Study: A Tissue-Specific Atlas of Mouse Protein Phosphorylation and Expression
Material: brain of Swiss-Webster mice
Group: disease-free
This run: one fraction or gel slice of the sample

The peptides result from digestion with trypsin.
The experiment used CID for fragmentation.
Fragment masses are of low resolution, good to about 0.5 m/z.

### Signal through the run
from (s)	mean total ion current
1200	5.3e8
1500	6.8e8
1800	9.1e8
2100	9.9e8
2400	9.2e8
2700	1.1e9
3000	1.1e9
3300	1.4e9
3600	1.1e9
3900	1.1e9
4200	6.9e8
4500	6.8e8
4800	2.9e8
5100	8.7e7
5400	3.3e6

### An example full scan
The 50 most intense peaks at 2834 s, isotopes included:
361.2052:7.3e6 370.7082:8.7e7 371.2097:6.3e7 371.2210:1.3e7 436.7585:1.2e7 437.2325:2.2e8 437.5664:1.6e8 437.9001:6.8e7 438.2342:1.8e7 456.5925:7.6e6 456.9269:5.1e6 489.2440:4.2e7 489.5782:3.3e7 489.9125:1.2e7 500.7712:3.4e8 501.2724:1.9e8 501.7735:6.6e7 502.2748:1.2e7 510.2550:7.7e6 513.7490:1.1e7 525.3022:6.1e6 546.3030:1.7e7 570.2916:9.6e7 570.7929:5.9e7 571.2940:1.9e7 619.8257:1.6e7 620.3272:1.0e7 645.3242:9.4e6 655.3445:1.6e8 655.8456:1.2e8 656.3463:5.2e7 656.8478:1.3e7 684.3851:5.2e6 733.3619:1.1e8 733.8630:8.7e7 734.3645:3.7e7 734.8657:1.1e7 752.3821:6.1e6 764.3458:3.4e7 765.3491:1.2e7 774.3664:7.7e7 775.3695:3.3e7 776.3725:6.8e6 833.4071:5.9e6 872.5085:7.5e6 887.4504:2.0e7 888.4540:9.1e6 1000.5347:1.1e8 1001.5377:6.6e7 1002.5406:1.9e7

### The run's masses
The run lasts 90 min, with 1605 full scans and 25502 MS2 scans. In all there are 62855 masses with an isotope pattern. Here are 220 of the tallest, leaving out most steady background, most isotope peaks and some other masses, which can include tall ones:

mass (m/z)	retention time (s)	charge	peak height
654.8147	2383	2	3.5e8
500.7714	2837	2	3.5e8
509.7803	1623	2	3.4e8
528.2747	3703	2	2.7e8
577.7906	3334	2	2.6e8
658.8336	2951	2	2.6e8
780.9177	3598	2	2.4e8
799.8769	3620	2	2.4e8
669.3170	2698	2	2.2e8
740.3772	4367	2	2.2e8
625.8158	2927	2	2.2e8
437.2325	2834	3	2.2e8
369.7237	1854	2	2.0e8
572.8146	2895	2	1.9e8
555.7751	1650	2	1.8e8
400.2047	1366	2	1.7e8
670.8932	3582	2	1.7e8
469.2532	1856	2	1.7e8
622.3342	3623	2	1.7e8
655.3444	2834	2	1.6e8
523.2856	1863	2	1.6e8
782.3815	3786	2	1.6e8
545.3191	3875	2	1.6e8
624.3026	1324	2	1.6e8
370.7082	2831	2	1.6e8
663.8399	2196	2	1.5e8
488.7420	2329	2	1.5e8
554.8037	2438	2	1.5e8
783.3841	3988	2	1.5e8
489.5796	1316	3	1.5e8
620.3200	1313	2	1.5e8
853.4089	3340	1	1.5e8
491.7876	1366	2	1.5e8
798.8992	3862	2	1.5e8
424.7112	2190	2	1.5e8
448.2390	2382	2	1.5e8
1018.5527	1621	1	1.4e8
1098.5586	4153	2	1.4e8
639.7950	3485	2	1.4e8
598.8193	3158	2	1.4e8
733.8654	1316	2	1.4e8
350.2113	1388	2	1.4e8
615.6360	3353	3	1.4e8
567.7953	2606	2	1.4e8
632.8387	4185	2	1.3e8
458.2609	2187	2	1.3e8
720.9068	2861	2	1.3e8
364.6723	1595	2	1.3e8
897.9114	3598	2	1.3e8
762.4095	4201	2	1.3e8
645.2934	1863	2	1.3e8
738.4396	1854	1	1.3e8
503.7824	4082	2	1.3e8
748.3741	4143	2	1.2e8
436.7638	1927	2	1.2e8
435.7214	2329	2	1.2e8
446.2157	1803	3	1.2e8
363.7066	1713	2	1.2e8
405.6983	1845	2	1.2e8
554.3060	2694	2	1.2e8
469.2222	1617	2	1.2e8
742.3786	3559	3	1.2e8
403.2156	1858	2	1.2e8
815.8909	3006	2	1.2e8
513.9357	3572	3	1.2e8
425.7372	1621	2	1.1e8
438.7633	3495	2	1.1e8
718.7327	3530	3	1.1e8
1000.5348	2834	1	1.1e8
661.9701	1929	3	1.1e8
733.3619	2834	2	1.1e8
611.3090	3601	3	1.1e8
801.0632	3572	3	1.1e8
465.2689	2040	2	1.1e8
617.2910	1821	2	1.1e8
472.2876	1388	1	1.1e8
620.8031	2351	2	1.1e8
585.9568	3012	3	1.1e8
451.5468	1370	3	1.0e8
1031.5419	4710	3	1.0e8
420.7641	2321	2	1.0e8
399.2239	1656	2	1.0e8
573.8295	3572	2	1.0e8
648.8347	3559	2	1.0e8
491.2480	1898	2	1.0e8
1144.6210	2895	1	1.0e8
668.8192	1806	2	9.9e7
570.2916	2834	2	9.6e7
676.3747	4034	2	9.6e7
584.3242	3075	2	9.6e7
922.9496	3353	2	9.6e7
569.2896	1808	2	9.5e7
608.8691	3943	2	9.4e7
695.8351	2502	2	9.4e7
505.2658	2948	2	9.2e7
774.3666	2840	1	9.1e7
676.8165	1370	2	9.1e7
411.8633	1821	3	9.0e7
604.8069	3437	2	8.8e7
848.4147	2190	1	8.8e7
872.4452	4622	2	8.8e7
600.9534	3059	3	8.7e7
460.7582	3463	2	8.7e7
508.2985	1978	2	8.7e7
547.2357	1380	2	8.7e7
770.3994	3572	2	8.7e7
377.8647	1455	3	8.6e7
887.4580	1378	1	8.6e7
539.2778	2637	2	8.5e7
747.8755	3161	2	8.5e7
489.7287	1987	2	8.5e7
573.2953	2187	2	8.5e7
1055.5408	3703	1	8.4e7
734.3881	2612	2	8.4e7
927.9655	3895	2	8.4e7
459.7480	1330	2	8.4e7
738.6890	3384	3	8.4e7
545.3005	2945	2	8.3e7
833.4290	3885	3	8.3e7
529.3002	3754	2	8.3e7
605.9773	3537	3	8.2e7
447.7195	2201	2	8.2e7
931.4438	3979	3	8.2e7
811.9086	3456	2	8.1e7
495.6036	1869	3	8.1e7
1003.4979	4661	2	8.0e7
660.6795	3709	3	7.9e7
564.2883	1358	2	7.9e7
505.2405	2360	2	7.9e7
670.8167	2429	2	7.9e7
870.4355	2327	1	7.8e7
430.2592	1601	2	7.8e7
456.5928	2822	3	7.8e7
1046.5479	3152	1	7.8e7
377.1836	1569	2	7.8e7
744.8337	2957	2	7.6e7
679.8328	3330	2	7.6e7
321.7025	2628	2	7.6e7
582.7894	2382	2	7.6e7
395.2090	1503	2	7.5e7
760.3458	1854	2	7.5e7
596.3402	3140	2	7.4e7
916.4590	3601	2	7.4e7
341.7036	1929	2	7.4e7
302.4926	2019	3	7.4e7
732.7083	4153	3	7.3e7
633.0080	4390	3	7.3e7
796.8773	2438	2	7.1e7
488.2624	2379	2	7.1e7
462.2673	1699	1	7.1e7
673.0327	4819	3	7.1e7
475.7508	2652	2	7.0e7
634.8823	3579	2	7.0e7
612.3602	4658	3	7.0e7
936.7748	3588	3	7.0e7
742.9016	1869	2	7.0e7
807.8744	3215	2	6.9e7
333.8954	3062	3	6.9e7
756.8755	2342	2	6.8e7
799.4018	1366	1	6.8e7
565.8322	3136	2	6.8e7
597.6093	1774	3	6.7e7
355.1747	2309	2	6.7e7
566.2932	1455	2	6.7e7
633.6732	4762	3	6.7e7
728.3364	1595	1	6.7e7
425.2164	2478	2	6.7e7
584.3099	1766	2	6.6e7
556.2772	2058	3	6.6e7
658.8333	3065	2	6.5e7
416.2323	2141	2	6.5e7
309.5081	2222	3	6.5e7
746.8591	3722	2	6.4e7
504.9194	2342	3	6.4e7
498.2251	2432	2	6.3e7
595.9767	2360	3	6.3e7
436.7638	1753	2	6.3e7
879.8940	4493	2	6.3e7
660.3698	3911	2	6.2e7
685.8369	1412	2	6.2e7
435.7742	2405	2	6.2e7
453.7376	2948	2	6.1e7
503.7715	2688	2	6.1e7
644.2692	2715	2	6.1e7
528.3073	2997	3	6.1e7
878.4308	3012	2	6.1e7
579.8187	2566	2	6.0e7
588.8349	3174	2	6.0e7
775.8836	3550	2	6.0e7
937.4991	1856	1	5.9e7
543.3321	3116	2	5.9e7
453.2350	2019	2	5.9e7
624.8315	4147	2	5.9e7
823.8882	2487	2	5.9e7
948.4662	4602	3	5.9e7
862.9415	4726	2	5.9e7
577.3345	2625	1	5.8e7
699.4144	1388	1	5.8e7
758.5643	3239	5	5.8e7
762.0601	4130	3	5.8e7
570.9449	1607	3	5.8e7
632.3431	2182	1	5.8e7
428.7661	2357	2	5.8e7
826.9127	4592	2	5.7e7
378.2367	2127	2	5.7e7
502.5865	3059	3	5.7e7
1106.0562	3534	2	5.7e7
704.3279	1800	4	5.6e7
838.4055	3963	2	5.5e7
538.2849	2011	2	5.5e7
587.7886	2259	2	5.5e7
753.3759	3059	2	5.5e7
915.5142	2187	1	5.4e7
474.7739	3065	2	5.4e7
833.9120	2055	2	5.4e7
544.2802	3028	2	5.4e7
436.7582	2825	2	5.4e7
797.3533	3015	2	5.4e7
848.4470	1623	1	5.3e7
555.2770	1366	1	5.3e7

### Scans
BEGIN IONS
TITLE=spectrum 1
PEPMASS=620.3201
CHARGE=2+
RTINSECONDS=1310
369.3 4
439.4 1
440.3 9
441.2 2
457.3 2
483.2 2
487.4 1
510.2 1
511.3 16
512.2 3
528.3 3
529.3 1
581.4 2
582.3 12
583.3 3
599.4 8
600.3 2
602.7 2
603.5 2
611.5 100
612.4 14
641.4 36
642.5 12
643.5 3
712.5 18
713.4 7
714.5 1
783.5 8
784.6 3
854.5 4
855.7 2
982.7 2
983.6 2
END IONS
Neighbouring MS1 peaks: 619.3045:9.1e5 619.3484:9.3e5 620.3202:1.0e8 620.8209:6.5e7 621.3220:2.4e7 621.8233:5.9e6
Fragment annotation:
mz,ion
641.4,y7
712.5,y8 +A
783.5,y9 +A
854.5,y10 +A
982.7,y11 +Q
528.3,b5
599.4,b6 +A
369.3,b3-NH3
440.3,b4-NH3
511.3,b5-NH3
581.4,b6-H2O
582.3,b6-NH3
611.5,precursor-H2O++
441.2,b4-NH3 isotope
512.2,b5-NH3 isotope
529.3,b5 isotope
583.3,b6-NH3 isotope
600.3,b6 isotope
642.5,y7 isotope
713.4,y8 isotope
784.6,y9 isotope
855.7,y10 isotope
983.6,y11 isotope
Call: QEQAAAPGPAATK
How sure: 99%
From: Cell cycle exit and neuronal differentiation protein 1 (Cend1, Q9JKC6)

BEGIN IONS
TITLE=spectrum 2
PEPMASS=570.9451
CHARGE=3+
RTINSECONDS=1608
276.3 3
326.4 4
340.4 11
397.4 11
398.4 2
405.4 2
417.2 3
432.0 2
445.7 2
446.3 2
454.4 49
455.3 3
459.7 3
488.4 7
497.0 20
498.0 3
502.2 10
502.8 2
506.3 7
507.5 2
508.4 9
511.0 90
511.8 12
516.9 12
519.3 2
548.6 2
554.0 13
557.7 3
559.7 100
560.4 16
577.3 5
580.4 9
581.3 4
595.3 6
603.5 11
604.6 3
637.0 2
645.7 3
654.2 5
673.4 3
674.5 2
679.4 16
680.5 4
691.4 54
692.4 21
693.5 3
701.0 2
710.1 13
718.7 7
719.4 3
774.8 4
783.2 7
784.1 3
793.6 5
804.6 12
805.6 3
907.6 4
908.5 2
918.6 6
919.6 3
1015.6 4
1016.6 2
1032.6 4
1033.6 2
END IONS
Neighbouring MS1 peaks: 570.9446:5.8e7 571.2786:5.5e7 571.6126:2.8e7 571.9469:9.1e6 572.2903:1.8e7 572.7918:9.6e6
Fragment annotation:
mz,ion
276.3,y2 +EK
405.4,y3 +E
506.3,y4 +T
577.3,y5 +A
691.4,y6 +N
804.6,y7 +L
918.6,y8 +N
1032.6,y9 +N
516.9,y9++
417.2,b4
580.4,b5 +Y
679.4,b6 +V
340.4,b6++
793.6,b7 +N
397.4,b7++
907.6,b8 +N
454.4,b8++
511.0,b9++ +L
603.5,b11++ +NA
488.4,y4-H2O
560.4,y5-NH3
673.4,y6-H2O
502.2,b9-H2O++ or b9-NH3++
710.1,y13-H2O++ or b13-NH3++
581.3,b5 isotope
680.5,b6 isotope
692.4,y6 isotope
805.6,y7 isotope
908.5,b8 isotope
919.6,y8 isotope
1033.6,y9 isotope
Call: HHAAYVNNLNATEEK
How sure: 99%
From: Superoxide dismutase [Mn], mitochondrial (Sod2, P09671)

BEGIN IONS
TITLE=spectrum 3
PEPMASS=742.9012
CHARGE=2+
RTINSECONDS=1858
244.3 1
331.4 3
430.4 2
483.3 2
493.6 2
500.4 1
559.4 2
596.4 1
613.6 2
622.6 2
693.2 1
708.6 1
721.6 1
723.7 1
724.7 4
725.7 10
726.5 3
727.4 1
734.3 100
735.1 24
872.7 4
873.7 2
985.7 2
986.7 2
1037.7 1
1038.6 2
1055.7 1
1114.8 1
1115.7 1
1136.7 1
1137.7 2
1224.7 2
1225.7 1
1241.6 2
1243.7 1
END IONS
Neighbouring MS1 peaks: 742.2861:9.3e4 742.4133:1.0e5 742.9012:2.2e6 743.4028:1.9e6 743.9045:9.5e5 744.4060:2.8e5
Fragment annotation:
mz,ion
244.3,y2 +PK
331.4,y3 +S
430.4,y4 +V
559.4,y5 +E
872.7,y8 +KGQ
493.6,y9++ +L
622.6,y11++ +EE
613.6,b5
1055.7,b9
483.3,b4-NH3
724.7,b6-NH3
1037.7,b9-H2O
1136.7,b10-H2O
1137.7,b10-NH3
734.3,precursor-H2O++
873.7,y8 isotope
Call: QIEELKGQEVSPK
How sure: 99%
From: Ubiquitin carboxyl-terminal hydrolase isozyme L1 (Uchl1, Q9R0P9)

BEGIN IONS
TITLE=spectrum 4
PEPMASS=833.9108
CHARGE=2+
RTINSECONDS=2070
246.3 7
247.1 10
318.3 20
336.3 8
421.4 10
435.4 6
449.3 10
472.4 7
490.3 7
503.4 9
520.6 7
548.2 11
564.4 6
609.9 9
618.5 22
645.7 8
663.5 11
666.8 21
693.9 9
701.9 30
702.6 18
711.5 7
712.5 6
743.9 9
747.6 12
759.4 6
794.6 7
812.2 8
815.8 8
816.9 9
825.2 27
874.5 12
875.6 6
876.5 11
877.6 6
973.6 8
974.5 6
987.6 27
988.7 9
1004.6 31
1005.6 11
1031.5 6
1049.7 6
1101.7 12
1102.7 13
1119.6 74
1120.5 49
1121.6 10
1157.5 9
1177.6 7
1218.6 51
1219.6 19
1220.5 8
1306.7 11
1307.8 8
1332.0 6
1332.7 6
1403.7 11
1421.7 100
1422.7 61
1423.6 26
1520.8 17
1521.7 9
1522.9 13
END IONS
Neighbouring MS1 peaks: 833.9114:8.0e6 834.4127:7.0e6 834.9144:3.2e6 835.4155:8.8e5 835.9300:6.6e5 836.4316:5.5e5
Fragment annotation:
mz,ion
246.3,y2 +VK
490.3,y4 +ED
618.5,y5 +K
747.6,y6 +E
876.5,y7 +E
1004.6,y8 +Q
1119.6,y9 +D
1218.6,y10 +V
609.9,y10++
701.9,y12++ +AL
336.3,b3 +YTA
449.3,b4 +L
548.2,b5 +V
663.5,b6 +D
1049.7,b9 +QEE
1177.6,b10 +K
1306.7,b11 +E
1421.7,b12 +D
711.5,b12++
1520.8,b13 +V
472.4,y4-H2O
987.6,y8-NH3
1101.7,y9-H2O
247.1,b2-H2O
318.3,b3-H2O
1031.5,b9-H2O
1403.7,b12-H2O
421.4,a4
825.2,precursor-H2O++
877.6,y7 isotope
988.7,y8-NH3 isotope
1005.6,y8 isotope
1120.5,y9 isotope
1219.6,y10 isotope
1307.8,b11 isotope
1422.7,b12 isotope
1521.7,b13 isotope
Call: YTALVDQEEKEDVK
How sure: 99%
From: ATP synthase peripheral stalk subunit d, mitochondrial (Atp5pd, Q9DCX2)

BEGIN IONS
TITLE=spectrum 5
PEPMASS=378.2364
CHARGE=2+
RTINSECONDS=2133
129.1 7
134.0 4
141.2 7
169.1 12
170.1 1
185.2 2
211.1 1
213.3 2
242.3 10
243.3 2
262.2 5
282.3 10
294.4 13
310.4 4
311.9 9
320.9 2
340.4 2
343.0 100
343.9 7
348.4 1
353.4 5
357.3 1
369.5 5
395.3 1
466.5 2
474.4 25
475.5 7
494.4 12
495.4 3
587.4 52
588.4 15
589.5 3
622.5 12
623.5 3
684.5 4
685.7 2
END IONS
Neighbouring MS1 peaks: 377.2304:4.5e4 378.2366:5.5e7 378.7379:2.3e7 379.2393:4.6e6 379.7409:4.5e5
Fragment annotation:
mz,ion
134.0,y1 +D
262.2,y2 +K
474.4,y4 +VL
587.4,y5 +L
294.4,y5++
684.5,y6 +P
343.0,y6++
169.1,b2 +AP
282.3,b3 +L
494.4,b5 +VL
622.5,b6 +K
311.9,b6++
141.2,a2
353.4,a4
466.5,a5
369.5,precursor-H2O++
475.5,y4 isotope
495.4,b5 isotope
588.4,y5 isotope
623.5,b6 isotope
685.7,y6 isotope
Call: APLVLKD
How sure: 99%
From: Parkinson disease protein 7 homolog (Park7, Q99LX0)

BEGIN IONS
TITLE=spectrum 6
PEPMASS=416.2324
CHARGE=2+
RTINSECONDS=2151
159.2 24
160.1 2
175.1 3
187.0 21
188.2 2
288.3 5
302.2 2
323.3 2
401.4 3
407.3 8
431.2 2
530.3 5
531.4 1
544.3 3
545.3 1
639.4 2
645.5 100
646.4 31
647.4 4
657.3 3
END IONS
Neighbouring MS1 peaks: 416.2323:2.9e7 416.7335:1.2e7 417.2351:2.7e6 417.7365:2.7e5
Fragment annotation:
mz,ion
175.1,y1 +R
288.3,y2 +I
401.4,y3 +I
530.3,y4 +E
645.5,y5 +D
187.0,b2 +SV
302.2,b3 +D
431.2,b4 +E
544.3,b5 +I
657.3,b6 +I
639.4,b6-H2O
159.2,a2
407.3,precursor-H2O++
531.4,y4 isotope
545.3,b5 isotope
646.4,y5 isotope
Call: SVDEIIR
How sure: 99%
From: Peroxiredoxin-1 (Prdx1, P35700)

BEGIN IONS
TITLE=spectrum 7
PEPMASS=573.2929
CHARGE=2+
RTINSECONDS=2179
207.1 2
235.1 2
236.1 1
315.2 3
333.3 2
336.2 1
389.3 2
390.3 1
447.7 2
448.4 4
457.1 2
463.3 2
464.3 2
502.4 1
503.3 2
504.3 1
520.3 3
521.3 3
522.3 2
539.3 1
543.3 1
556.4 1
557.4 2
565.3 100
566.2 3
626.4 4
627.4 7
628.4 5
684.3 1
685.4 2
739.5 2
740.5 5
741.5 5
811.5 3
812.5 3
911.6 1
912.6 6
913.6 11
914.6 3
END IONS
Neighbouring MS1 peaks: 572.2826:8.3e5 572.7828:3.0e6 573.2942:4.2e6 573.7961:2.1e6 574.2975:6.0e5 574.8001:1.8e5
Fragment annotation:
mz,ion
626.4,y6
520.3,b5
912.6,b9
Call: YATALYSAASK
How sure: 90%
From: ATP synthase peripheral stalk subunit OSCP, mitochondrial (Atp5po, Q9DB20)

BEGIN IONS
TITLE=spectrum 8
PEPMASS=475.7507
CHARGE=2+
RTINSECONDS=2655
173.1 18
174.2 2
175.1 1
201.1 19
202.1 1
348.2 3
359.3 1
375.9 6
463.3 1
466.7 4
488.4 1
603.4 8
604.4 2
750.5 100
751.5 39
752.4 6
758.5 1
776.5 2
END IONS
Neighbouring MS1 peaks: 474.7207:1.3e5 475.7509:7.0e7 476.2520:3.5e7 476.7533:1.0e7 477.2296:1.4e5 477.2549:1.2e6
Fragment annotation:
mz,ion
359.3,y3 +AIR
603.4,y5 +DE
750.5,y6 +F
375.9,y6++
201.1,b2 +TV
348.2,b3 +F
463.3,b4 +D
776.5,b7 +EAI
758.5,b7-H2O
173.1,a2
466.7,precursor-H2O++
604.4,y5 isotope
751.5,y6 isotope
Call: TVFDEAIR
How sure: 99%
From: Ras-related C3 botulinum toxin substrate 1 (Rac1, P63001) (or a close relative)

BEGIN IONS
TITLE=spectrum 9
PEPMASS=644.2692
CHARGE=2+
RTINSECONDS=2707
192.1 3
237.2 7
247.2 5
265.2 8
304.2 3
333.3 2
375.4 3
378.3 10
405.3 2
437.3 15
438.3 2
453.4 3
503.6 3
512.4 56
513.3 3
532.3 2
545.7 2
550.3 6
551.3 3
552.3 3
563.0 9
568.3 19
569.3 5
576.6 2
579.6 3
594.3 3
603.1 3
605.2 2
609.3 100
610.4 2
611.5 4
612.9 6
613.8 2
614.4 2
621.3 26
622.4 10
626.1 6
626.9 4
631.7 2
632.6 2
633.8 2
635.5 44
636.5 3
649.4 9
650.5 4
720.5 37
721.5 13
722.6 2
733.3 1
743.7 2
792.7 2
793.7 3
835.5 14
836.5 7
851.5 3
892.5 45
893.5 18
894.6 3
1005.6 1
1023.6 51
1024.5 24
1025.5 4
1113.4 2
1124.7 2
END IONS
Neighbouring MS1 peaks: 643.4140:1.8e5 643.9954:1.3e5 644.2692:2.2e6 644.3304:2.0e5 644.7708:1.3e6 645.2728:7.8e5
Fragment annotation:
mz,ion
437.3,y3 +FDR
552.3,y4 +D
649.4,y5 +P
720.5,y6 +A
835.5,y7 +D
892.5,y8 +G
1023.6,y9 +M
512.4,y9++
563.0,y10++ +T
265.2,b2 +YT
453.4,b4 +MG
568.3,b5 +D
851.5,b8 +APD
247.2,b2-H2O
378.3,b3-H2O
550.3,b5-H2O
621.3,b6-H2O
237.2,a2
635.5,precursor-H2O++
438.3,y3 isotope
569.3,b5 isotope
622.4,b6-H2O isotope
650.5,y5 isotope
721.5,y6 isotope
836.5,y7 isotope
893.5,y8 isotope
1024.5,y9 isotope
Call: YTMGDAPDFDR
How sure: 99%
From: Glutathione S-transferase Mu 1 (Gstm1, P10649)

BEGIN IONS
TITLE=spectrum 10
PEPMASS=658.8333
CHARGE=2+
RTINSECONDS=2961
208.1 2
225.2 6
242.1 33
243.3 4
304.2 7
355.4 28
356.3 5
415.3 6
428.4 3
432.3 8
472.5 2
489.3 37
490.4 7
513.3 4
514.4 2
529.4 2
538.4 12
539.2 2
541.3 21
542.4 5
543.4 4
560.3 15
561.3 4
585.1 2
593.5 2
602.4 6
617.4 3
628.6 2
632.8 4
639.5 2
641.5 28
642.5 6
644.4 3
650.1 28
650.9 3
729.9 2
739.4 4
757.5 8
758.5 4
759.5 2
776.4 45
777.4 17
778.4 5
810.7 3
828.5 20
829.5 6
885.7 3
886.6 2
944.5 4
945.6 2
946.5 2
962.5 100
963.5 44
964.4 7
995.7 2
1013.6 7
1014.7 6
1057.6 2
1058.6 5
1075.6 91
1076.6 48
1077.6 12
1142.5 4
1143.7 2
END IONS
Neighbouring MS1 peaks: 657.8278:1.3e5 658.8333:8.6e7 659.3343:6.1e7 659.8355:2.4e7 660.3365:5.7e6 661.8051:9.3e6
Fragment annotation:
mz,ion
304.2,y2 +ER
432.3,y3 +Q
489.3,y4 +G
560.3,y5 +A
776.4,y7 +DT
962.5,y8 +W
1075.6,y9 +I
538.4,y9++
602.4,y10++ +Q
242.1,b2 +LQ
355.4,b3 +I
541.3,b4 +W
757.5,b6 +DT
828.5,b7 +A
1013.6,b9 +GQ
1142.5,b10 +E
415.3,y3-NH3
644.4,y6-NH3
944.5,y8-H2O
1057.6,y9-H2O
1058.6,y9-NH3
225.2,b2-NH3
739.4,b6-H2O
513.3,a4
650.1,precursor-H2O++
356.3,b3 isotope
490.4,y4 isotope
561.3,y5 isotope
777.4,y7 isotope
829.5,b7 isotope
945.6,y8-H2O isotope
963.5,y8 isotope
1076.6,y9 isotope
Call: LQIWDTAGQER
How sure: 40%
Runners-up: LQLWDTAGQER (40%); IQLWDTAGQER (10%); IQIWDTAGQER (10%)
The I/L forms fit the peaks equally well.
From: Ras-related protein Rab-14 (Rab14, Q91V41) (or a close relative)

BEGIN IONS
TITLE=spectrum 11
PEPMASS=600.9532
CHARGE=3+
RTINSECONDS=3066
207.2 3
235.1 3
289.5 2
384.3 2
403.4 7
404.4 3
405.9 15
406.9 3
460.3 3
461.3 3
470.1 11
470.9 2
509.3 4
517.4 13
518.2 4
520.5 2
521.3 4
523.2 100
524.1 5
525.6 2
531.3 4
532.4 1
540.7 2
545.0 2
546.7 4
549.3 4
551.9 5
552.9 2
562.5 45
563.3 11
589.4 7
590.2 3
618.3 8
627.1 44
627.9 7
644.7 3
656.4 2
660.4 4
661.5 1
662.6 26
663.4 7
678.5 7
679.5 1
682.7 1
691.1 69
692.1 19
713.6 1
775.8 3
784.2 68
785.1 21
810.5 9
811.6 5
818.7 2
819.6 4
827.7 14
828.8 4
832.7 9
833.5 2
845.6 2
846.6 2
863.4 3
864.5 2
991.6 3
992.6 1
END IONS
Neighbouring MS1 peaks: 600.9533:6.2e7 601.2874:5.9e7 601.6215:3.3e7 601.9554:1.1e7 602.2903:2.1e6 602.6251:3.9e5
Fragment annotation:
mz,ion
509.3,y5
656.4,y6 +F
810.5,y8 +PG
405.9,y8++
470.1,y9++ +K
562.5,y11++ +GQ
627.1,y12++ +E
662.6,y13++ +A
691.1,y14++ +G
784.2,y15++ +W
523.2,y15+++
827.7,y16++ +S
235.1,b2 +FS
549.3,b5 +WGA
863.4,b8 +EGQ
991.6,b9 +K
531.3,b5-H2O
207.2,a2
532.4,b5-H2O isotope
811.6,y8 isotope
992.6,b9 isotope
Call: FSWGAEGQKPGFGYGGR
How sure: 99%
From: Isoform 4 of Myelin basic protein (Mbp, P04370-4) (or a close relative)

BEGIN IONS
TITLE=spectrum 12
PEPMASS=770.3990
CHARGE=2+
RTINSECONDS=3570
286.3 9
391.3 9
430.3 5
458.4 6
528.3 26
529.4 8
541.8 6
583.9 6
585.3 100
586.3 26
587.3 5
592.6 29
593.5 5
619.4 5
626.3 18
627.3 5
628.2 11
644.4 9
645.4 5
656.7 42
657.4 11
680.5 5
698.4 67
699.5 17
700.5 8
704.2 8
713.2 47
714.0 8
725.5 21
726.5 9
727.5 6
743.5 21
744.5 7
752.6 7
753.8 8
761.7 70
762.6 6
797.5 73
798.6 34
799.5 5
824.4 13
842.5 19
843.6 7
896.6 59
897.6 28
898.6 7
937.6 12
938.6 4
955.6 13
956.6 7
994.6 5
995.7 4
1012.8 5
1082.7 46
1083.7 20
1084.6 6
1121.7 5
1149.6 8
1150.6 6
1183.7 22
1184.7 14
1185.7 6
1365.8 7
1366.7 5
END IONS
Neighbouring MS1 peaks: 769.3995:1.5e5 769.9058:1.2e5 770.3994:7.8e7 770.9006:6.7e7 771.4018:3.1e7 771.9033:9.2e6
Fragment annotation:
mz,ion
391.3,y3 +SER
528.3,y4 +H
585.3,y5 +G
698.4,y6 +L
797.5,y7 +V
896.6,y8 +V
1082.7,y9 +W
1183.7,y10 +T
592.6,y10++
628.2,y11++ +A
656.7,y12++ +G
713.2,y13++ +L
286.3,b3 +DLG
458.4,b5 +AT
644.4,b6 +W
743.5,b7 +V
842.5,b8 +V
955.6,b9 +L
1149.6,b11 +GH
1365.8,b13 +SE
680.5,y6-H2O
626.3,b6-H2O
725.5,b7-H2O
937.6,b9-H2O
994.6,b10-H2O
430.3,a5
1121.7,a11
761.7,precursor-H2O++
529.4,y4 isotope
586.3,y5 isotope
645.4,b6 isotope
699.5,y6 isotope
726.5,b7-H2O isotope
744.5,b7 isotope
798.6,y7 isotope
843.6,b8 isotope
897.6,y8 isotope
956.6,b9 isotope
1083.7,y9 isotope
1150.6,b11 isotope
1184.7,y10 isotope
1366.7,b13 isotope
Call: DLGATWVVLGHSER
How sure: 99%
From: Triosephosphate isomerase (Tpi1, P17751)

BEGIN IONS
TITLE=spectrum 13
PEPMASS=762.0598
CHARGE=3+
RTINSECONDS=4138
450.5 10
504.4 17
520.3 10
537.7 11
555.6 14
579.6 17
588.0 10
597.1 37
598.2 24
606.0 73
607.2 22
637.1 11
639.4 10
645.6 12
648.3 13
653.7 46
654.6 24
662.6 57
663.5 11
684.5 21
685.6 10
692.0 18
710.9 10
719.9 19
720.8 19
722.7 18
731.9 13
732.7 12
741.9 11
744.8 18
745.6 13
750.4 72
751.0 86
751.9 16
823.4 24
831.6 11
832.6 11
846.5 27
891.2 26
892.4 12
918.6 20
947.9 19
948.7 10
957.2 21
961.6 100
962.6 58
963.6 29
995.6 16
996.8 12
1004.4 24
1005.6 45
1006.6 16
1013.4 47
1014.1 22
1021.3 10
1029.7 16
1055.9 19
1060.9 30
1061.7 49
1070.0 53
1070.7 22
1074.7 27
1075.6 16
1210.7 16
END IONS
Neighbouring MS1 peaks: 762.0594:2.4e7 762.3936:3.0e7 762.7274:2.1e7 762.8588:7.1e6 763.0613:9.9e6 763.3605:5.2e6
Fragment annotation:
mz,ion
504.4,y4
846.5,y7 +NDI
961.6,y8 +D
1074.7,y9 +L
645.6,y11++ +NT
1029.7,y18++
823.4,b7
995.6,b9 +N(deam)G
555.6,b10++ +N
1210.7,b11 +T
606.0,b11++
662.6,b12++ +L
719.9,b13++ +D
891.2,b16++ +NDI
1013.4,b18++ +ML
1070.0,b19++ +I
597.1,b11-H2O++
962.6,y8 isotope
996.8,b9 isotope
1075.6,y9 isotope
Call: IITHPNFN(deam)GNTLDNDIMLIK
How sure: 85%
Runners-up: IITHPNFNGN(deam)TLDNDIMLIK (5%)
Positional isomers that this scan does not fully resolve.
From: Trypsin (P00761, Sus scrofa), a common contaminant

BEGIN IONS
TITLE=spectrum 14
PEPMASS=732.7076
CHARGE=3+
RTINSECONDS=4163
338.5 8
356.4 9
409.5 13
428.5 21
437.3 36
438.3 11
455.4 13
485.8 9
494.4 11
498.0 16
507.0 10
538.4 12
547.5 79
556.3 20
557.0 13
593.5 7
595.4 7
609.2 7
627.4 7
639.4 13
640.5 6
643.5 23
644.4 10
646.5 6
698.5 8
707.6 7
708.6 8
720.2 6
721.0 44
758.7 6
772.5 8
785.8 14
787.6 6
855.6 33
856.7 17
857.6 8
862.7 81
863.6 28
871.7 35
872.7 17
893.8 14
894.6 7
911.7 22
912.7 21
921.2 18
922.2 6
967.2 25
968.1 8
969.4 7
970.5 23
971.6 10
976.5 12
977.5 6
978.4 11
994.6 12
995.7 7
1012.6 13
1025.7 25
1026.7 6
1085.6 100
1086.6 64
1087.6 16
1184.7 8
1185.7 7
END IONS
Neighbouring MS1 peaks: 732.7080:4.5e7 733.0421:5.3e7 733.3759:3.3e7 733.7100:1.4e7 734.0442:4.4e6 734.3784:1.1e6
Fragment annotation:
mz,ion
494.4,y4
595.4,y5 +T
855.6,y7 +PY
428.5,y7++
970.5,y8 +D
485.8,y8++
1085.6,y9 +D
1184.7,y10 +V
643.5,y11++ +T
707.6,y12++ +Q
785.8,y14++ +VG
871.7,y16++ +GD
921.2,y17++ +V
356.4,b3 +EIL
455.4,b4 +V
627.4,b6 +GD
911.7,b9 +VGQ
1012.6,b10 +T
507.0,b10++
556.3,b11++ +V
720.2,b14++ +DDP
862.7,y16-H2O++
437.3,b4-H2O
708.6,b7-H2O
994.6,b10-H2O
498.0,b10-H2O++
547.5,b11-H2O++
967.2,b18-H2O++
438.3,b4-H2O isotope
856.7,y7 isotope
971.6,y8 isotope
995.7,b10-H2O isotope
1086.6,y9 isotope
1185.7,y10 isotope
Call: EILVGDVGQTVDDPYTTFVK
How sure: 99%
From: Cofilin-1 (Cfl1, P18760)

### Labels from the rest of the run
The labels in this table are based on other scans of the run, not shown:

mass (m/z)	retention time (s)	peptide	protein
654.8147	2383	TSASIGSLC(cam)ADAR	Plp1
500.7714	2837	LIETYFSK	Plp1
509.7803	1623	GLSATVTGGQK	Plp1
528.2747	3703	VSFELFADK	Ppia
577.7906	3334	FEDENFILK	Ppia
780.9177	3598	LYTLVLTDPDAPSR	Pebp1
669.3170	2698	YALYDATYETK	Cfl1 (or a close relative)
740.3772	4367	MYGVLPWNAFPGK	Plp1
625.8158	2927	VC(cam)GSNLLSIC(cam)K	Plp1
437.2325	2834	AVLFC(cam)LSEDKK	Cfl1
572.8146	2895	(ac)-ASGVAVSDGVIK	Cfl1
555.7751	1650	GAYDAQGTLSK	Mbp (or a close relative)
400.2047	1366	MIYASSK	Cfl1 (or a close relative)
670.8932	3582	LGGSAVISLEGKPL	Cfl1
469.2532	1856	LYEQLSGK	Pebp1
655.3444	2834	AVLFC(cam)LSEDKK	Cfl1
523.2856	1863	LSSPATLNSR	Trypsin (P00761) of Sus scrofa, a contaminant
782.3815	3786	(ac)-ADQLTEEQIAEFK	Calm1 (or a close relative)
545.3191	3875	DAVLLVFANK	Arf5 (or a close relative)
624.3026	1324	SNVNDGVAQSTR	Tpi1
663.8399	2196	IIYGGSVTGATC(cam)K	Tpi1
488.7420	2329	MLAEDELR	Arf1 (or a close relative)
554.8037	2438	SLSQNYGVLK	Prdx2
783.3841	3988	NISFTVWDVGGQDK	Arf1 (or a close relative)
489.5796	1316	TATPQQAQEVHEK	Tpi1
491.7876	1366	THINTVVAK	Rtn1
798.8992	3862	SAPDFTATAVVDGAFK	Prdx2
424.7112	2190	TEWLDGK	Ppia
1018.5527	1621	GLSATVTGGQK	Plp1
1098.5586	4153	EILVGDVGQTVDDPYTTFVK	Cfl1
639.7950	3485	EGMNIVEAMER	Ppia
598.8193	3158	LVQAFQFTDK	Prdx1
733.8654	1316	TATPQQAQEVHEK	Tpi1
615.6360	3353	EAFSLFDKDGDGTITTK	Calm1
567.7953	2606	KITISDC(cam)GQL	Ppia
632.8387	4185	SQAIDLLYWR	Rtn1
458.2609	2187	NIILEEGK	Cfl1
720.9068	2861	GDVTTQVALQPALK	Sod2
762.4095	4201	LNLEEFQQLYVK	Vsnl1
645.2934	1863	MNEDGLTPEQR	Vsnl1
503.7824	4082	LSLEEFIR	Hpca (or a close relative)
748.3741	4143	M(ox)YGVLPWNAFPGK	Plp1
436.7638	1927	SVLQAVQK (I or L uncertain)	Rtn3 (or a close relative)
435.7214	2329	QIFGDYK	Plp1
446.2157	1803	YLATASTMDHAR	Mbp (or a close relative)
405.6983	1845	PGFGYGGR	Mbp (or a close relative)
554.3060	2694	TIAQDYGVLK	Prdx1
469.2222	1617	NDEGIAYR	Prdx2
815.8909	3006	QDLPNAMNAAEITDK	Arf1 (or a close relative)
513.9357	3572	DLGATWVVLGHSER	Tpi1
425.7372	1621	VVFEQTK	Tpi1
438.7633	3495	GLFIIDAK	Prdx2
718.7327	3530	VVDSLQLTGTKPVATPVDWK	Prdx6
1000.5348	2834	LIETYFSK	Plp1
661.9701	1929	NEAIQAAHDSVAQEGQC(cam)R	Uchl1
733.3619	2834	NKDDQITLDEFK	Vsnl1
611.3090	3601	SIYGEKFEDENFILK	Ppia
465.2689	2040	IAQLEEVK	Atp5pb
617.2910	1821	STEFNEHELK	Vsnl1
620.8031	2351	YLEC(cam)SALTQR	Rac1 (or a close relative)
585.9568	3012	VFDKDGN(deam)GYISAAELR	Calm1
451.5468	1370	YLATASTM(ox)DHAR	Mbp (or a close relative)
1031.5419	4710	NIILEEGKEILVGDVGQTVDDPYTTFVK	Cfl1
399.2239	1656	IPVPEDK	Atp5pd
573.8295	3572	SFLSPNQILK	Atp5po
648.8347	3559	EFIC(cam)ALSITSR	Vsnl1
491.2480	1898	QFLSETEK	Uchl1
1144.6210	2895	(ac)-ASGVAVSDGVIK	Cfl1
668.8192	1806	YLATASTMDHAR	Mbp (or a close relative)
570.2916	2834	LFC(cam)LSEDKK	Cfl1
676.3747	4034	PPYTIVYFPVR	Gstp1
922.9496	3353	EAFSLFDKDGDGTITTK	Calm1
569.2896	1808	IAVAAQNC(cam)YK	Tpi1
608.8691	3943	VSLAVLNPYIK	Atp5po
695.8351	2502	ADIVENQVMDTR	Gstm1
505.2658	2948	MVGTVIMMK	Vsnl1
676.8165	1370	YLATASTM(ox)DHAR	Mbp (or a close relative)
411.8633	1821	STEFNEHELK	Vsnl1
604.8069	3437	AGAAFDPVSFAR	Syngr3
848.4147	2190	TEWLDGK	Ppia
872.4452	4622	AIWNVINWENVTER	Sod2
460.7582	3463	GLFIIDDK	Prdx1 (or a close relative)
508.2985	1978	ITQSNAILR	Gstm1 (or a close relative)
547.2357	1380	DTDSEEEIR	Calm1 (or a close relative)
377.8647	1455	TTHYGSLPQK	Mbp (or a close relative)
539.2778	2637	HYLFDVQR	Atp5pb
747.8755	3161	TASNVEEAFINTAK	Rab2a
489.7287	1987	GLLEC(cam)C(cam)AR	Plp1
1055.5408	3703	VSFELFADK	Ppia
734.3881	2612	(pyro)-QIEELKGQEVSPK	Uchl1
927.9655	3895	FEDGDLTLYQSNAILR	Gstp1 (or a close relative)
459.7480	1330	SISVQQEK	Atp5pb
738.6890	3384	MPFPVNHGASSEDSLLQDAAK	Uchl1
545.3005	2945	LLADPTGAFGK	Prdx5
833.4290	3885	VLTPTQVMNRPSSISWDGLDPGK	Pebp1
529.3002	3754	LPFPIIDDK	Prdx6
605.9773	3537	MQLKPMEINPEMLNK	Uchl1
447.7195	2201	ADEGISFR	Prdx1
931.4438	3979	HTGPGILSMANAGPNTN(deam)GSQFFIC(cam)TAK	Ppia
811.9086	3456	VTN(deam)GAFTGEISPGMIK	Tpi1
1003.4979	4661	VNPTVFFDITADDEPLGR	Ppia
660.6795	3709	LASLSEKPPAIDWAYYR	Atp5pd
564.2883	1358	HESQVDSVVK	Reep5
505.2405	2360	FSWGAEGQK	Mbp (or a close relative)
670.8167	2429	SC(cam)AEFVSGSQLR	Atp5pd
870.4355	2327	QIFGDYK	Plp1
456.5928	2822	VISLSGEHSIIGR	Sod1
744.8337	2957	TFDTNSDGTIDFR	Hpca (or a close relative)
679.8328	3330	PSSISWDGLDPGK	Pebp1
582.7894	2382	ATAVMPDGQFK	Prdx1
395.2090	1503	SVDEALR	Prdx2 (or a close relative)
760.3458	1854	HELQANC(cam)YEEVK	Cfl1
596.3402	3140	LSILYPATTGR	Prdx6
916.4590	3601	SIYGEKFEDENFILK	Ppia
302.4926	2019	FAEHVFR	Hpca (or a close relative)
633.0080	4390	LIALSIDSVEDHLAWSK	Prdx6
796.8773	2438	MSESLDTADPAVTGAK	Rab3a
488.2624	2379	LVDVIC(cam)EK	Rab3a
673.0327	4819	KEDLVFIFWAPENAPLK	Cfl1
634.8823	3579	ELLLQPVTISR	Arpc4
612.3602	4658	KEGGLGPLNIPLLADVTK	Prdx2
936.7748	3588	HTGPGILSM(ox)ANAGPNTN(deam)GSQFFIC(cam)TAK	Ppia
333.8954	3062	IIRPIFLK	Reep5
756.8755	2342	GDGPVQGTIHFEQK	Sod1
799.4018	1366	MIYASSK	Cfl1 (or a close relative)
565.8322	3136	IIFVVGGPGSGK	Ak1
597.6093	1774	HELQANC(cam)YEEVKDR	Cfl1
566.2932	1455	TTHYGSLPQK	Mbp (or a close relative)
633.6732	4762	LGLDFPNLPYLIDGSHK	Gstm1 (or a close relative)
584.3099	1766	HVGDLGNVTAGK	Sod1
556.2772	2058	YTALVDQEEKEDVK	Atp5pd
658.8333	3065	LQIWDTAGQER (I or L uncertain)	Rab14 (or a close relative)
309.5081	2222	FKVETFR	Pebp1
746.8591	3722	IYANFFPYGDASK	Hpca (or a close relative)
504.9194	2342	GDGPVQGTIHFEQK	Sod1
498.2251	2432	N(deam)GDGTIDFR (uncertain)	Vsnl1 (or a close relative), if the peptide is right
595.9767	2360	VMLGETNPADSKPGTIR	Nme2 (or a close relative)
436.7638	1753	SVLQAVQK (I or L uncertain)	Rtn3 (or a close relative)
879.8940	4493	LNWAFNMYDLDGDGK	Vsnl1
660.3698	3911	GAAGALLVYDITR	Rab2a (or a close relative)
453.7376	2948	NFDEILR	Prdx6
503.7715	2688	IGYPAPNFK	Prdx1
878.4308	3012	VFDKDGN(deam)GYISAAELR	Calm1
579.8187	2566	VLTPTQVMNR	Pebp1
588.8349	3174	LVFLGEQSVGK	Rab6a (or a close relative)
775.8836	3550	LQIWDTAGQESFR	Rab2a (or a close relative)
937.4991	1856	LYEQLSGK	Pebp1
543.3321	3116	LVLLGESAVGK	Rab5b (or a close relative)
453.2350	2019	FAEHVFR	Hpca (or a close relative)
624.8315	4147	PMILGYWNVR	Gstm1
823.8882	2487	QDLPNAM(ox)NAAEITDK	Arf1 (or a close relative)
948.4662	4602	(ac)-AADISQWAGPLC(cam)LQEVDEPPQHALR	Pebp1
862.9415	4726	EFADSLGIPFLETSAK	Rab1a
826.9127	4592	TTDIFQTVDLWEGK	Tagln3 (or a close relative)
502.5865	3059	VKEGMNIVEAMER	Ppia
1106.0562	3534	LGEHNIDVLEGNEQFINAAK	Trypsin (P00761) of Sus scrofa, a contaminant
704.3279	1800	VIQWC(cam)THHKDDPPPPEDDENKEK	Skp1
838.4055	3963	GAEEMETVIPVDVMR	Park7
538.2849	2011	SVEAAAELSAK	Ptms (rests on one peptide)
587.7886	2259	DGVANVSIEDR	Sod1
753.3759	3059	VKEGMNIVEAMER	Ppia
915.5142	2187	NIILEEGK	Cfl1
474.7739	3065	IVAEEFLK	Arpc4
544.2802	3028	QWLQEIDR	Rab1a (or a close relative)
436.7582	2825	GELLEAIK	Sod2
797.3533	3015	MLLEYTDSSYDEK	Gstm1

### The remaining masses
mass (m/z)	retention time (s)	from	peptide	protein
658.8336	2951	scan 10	LQIWDTAGQER (I or L uncertain)	Rab14 (or a close relative)
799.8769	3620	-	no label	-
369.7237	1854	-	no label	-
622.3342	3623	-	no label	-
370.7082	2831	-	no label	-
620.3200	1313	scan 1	QEQAAAPGPAATK	Cend1
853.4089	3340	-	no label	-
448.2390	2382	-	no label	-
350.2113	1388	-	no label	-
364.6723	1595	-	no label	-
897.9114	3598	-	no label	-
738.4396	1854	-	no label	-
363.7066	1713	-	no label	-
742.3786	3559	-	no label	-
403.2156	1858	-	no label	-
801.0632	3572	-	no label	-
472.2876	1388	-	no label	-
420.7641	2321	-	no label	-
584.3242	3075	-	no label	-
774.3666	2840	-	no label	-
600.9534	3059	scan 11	FSWGAEGQKPGFGYGGR	Mbp (or a close relative)
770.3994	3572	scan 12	DLGATWVVLGHSER	Tpi1
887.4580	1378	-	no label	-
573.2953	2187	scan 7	YATALYSAASK	Atp5po
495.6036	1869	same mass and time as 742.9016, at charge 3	QIEELKGQEVSPK	Uchl1
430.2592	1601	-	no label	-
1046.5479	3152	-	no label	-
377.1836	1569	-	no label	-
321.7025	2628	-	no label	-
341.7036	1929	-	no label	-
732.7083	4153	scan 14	EILVGDVGQTVDDPYTTFVK	Cfl1
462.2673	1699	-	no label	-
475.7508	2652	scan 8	TVFDEAIR	Rac1 (or a close relative)
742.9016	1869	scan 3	QIEELKGQEVSPK	Uchl1
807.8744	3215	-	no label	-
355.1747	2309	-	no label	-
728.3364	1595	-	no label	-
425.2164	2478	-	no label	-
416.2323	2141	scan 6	SVDEIIR	Prdx1
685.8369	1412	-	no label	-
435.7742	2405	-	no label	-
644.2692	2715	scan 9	YTMGDAPDFDR	Gstm1
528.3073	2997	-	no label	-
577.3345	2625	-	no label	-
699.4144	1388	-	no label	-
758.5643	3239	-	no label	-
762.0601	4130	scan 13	IITHPNFN(deam)GNTLDNDIMLIK (site uncertain)	Trypsin (P00761) of Sus scrofa, a contaminant
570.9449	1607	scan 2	HHAAYVNNLNATEEK	Sod2
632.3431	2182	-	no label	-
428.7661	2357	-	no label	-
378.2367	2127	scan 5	APLVLKD	Park7
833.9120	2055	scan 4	YTALVDQEEKEDVK	Atp5pd
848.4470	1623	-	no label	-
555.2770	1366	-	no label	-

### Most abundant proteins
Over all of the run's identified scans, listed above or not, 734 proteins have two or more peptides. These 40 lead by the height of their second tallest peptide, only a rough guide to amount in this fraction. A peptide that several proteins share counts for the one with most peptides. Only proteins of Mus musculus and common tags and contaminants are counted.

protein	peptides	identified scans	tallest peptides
Myelin proteolipid protein (Plp1, P60202)	19	62	3.5e8 3.5e8 3.4e8
Peptidyl-prolyl cis-trans isomerase A (Ppia, P17742)	25	104	2.7e8 2.6e8 2.4e8
Phosphatidylethanolamine-binding protein 1 (Pebp1, P70296)	24	97	2.7e8 2.4e8 1.7e8
Cofilin-1 (Cfl1, P18760)	28	131	2.2e8 2.2e8 1.9e8
Isoform 4 of Myelin basic protein (Mbp, P04370-4)	17	63	2.2e8 1.8e8 1.6e8
ADP-ribosylation factor 5 (Arf5, P84084)	18	79	2.3e8 1.6e8 4.9e7
Trypsin (P00761, Sus scrofa), a common contaminant	10	50	2.3e8 1.6e8 1.3e8
Triosephosphate isomerase (Tpi1, P17751)	26	99	1.6e8 1.5e8 1.5e8
Peroxiredoxin-2 (Prdx2, Q61171)	18	73	1.5e8 1.5e8 1.4e8
ADP-ribosylation factor 1 (Arf1, P84078)	7	36	1.5e8 1.5e8 1.2e8
Calmodulin-1 (Calm1, P0DP26)	14	98	1.6e8 1.4e8 1.1e8
Peroxiredoxin-1 (Prdx1, P35700)	14	49	1.5e8 1.4e8 1.2e8
Visinin-like protein 1 (Vsnl1, P62761)	27	119	1.7e8 1.3e8 1.3e8
Reticulon (Rtn1, A3QM89)	9	36	1.5e8 1.3e8 6.9e7
Isoform 3 of Reticulon-3 (Rtn3, Q9ES97-3)	10	29	1.5e8 1.2e8 3.2e7
Ubiquitin carboxyl-terminal hydrolase isozyme L1 (Uchl1, Q9R0P9)	37	178	1.5e8 1.1e8 1.0e8
ATP synthase peripheral stalk subunit b, mitochondrial (Atp5pb, Q9CQQ7)	22	60	1.1e8 9.6e7 8.5e7
ATP synthase peripheral stalk subunit OSCP, mitochondrial (Atp5po, Q9DB20)	21	84	1.0e8 9.4e7 8.5e7
Superoxide dismutase [Mn], mitochondrial (Sod2, P09671)	24	75	1.3e8 8.8e7 8.2e7
Ras-related protein Rab-14 (Rab14, Q91V41)	21	72	2.6e8 8.7e7 4.9e7
Glutathione S-transferase Mu 1 (Gstm1, P10649)	22	61	9.4e7 8.7e7 6.7e7
Glutathione S-transferase P 1 (Gstp1, P19157)	21	80	9.6e7 8.4e7 5.0e7
Peroxiredoxin-6 (Prdx6, O08709)	25	76	1.1e8 8.3e7 7.4e7
ATP synthase peripheral stalk subunit d, mitochondrial (Atp5pd, Q9DCX2)	21	72	1.0e8 7.9e7 7.9e7
Neuron-specific calcium-binding protein hippocalcin (Hpca, P84075)	19	58	1.3e8 7.6e7 7.4e7
Ras-related protein Rab-3A (Rab3a, P63011)	6	32	7.1e7 7.1e7 4.6e7
Ras-related C3 botulinum toxin substrate 1 (Rac1, P63001)	10	27	1.1e8 7.0e7 5.0e7
Receptor expression-enhancing protein (Reep5, G3X8R0)	10	22	7.9e7 6.9e7 1.9e7
Superoxide dismutase [Cu-Zn] (Sod1, P08228)	10	21	7.8e7 6.8e7 6.6e7
Ras-related protein Rab-2A (Rab2a, P53994)	18	60	8.5e7 6.2e7 6.0e7
Synaptogyrin-3 (Syngr3, Q8R191)	9	14	8.8e7 6.2e7 3.7e7
Ras-related protein Rab-1A (Rab1a, P62821)	15	58	1.3e8 5.9e7 5.4e7
Parkinson disease protein 7 homolog (Park7, Q99LX0)	15	45	5.8e7 5.7e7 5.5e7
Actin-related protein 2/3 complex subunit 4 (Arpc4, P59999)	10	31	7.0e7 5.4e7 5.2e7
Ras-related protein Rab-11B (Rab11b, P46638)	16	38	5.1e7 5.0e7 4.7e7
S-phase kinase-associated protein 1 (Skp1, Q9WTX5)	12	33	5.6e7 5.0e7 2.6e7
Nucleoside diphosphate kinase B (Nme2, Q01768)	18	58	6.3e7 4.9e7 3.1e7
Calcineurin subunit B type 1 (Ppp3r1, Q63810)	13	63	5.3e7 4.7e7 4.7e7
Cell division control protein 42 homolog (Cdc42, P60766)	20	59	5.2e7 4.7e7 4.7e7
Ras-related protein Rab-7a (Rab7a, P51150)	18	46	5.3e7 4.7e7 4.0e7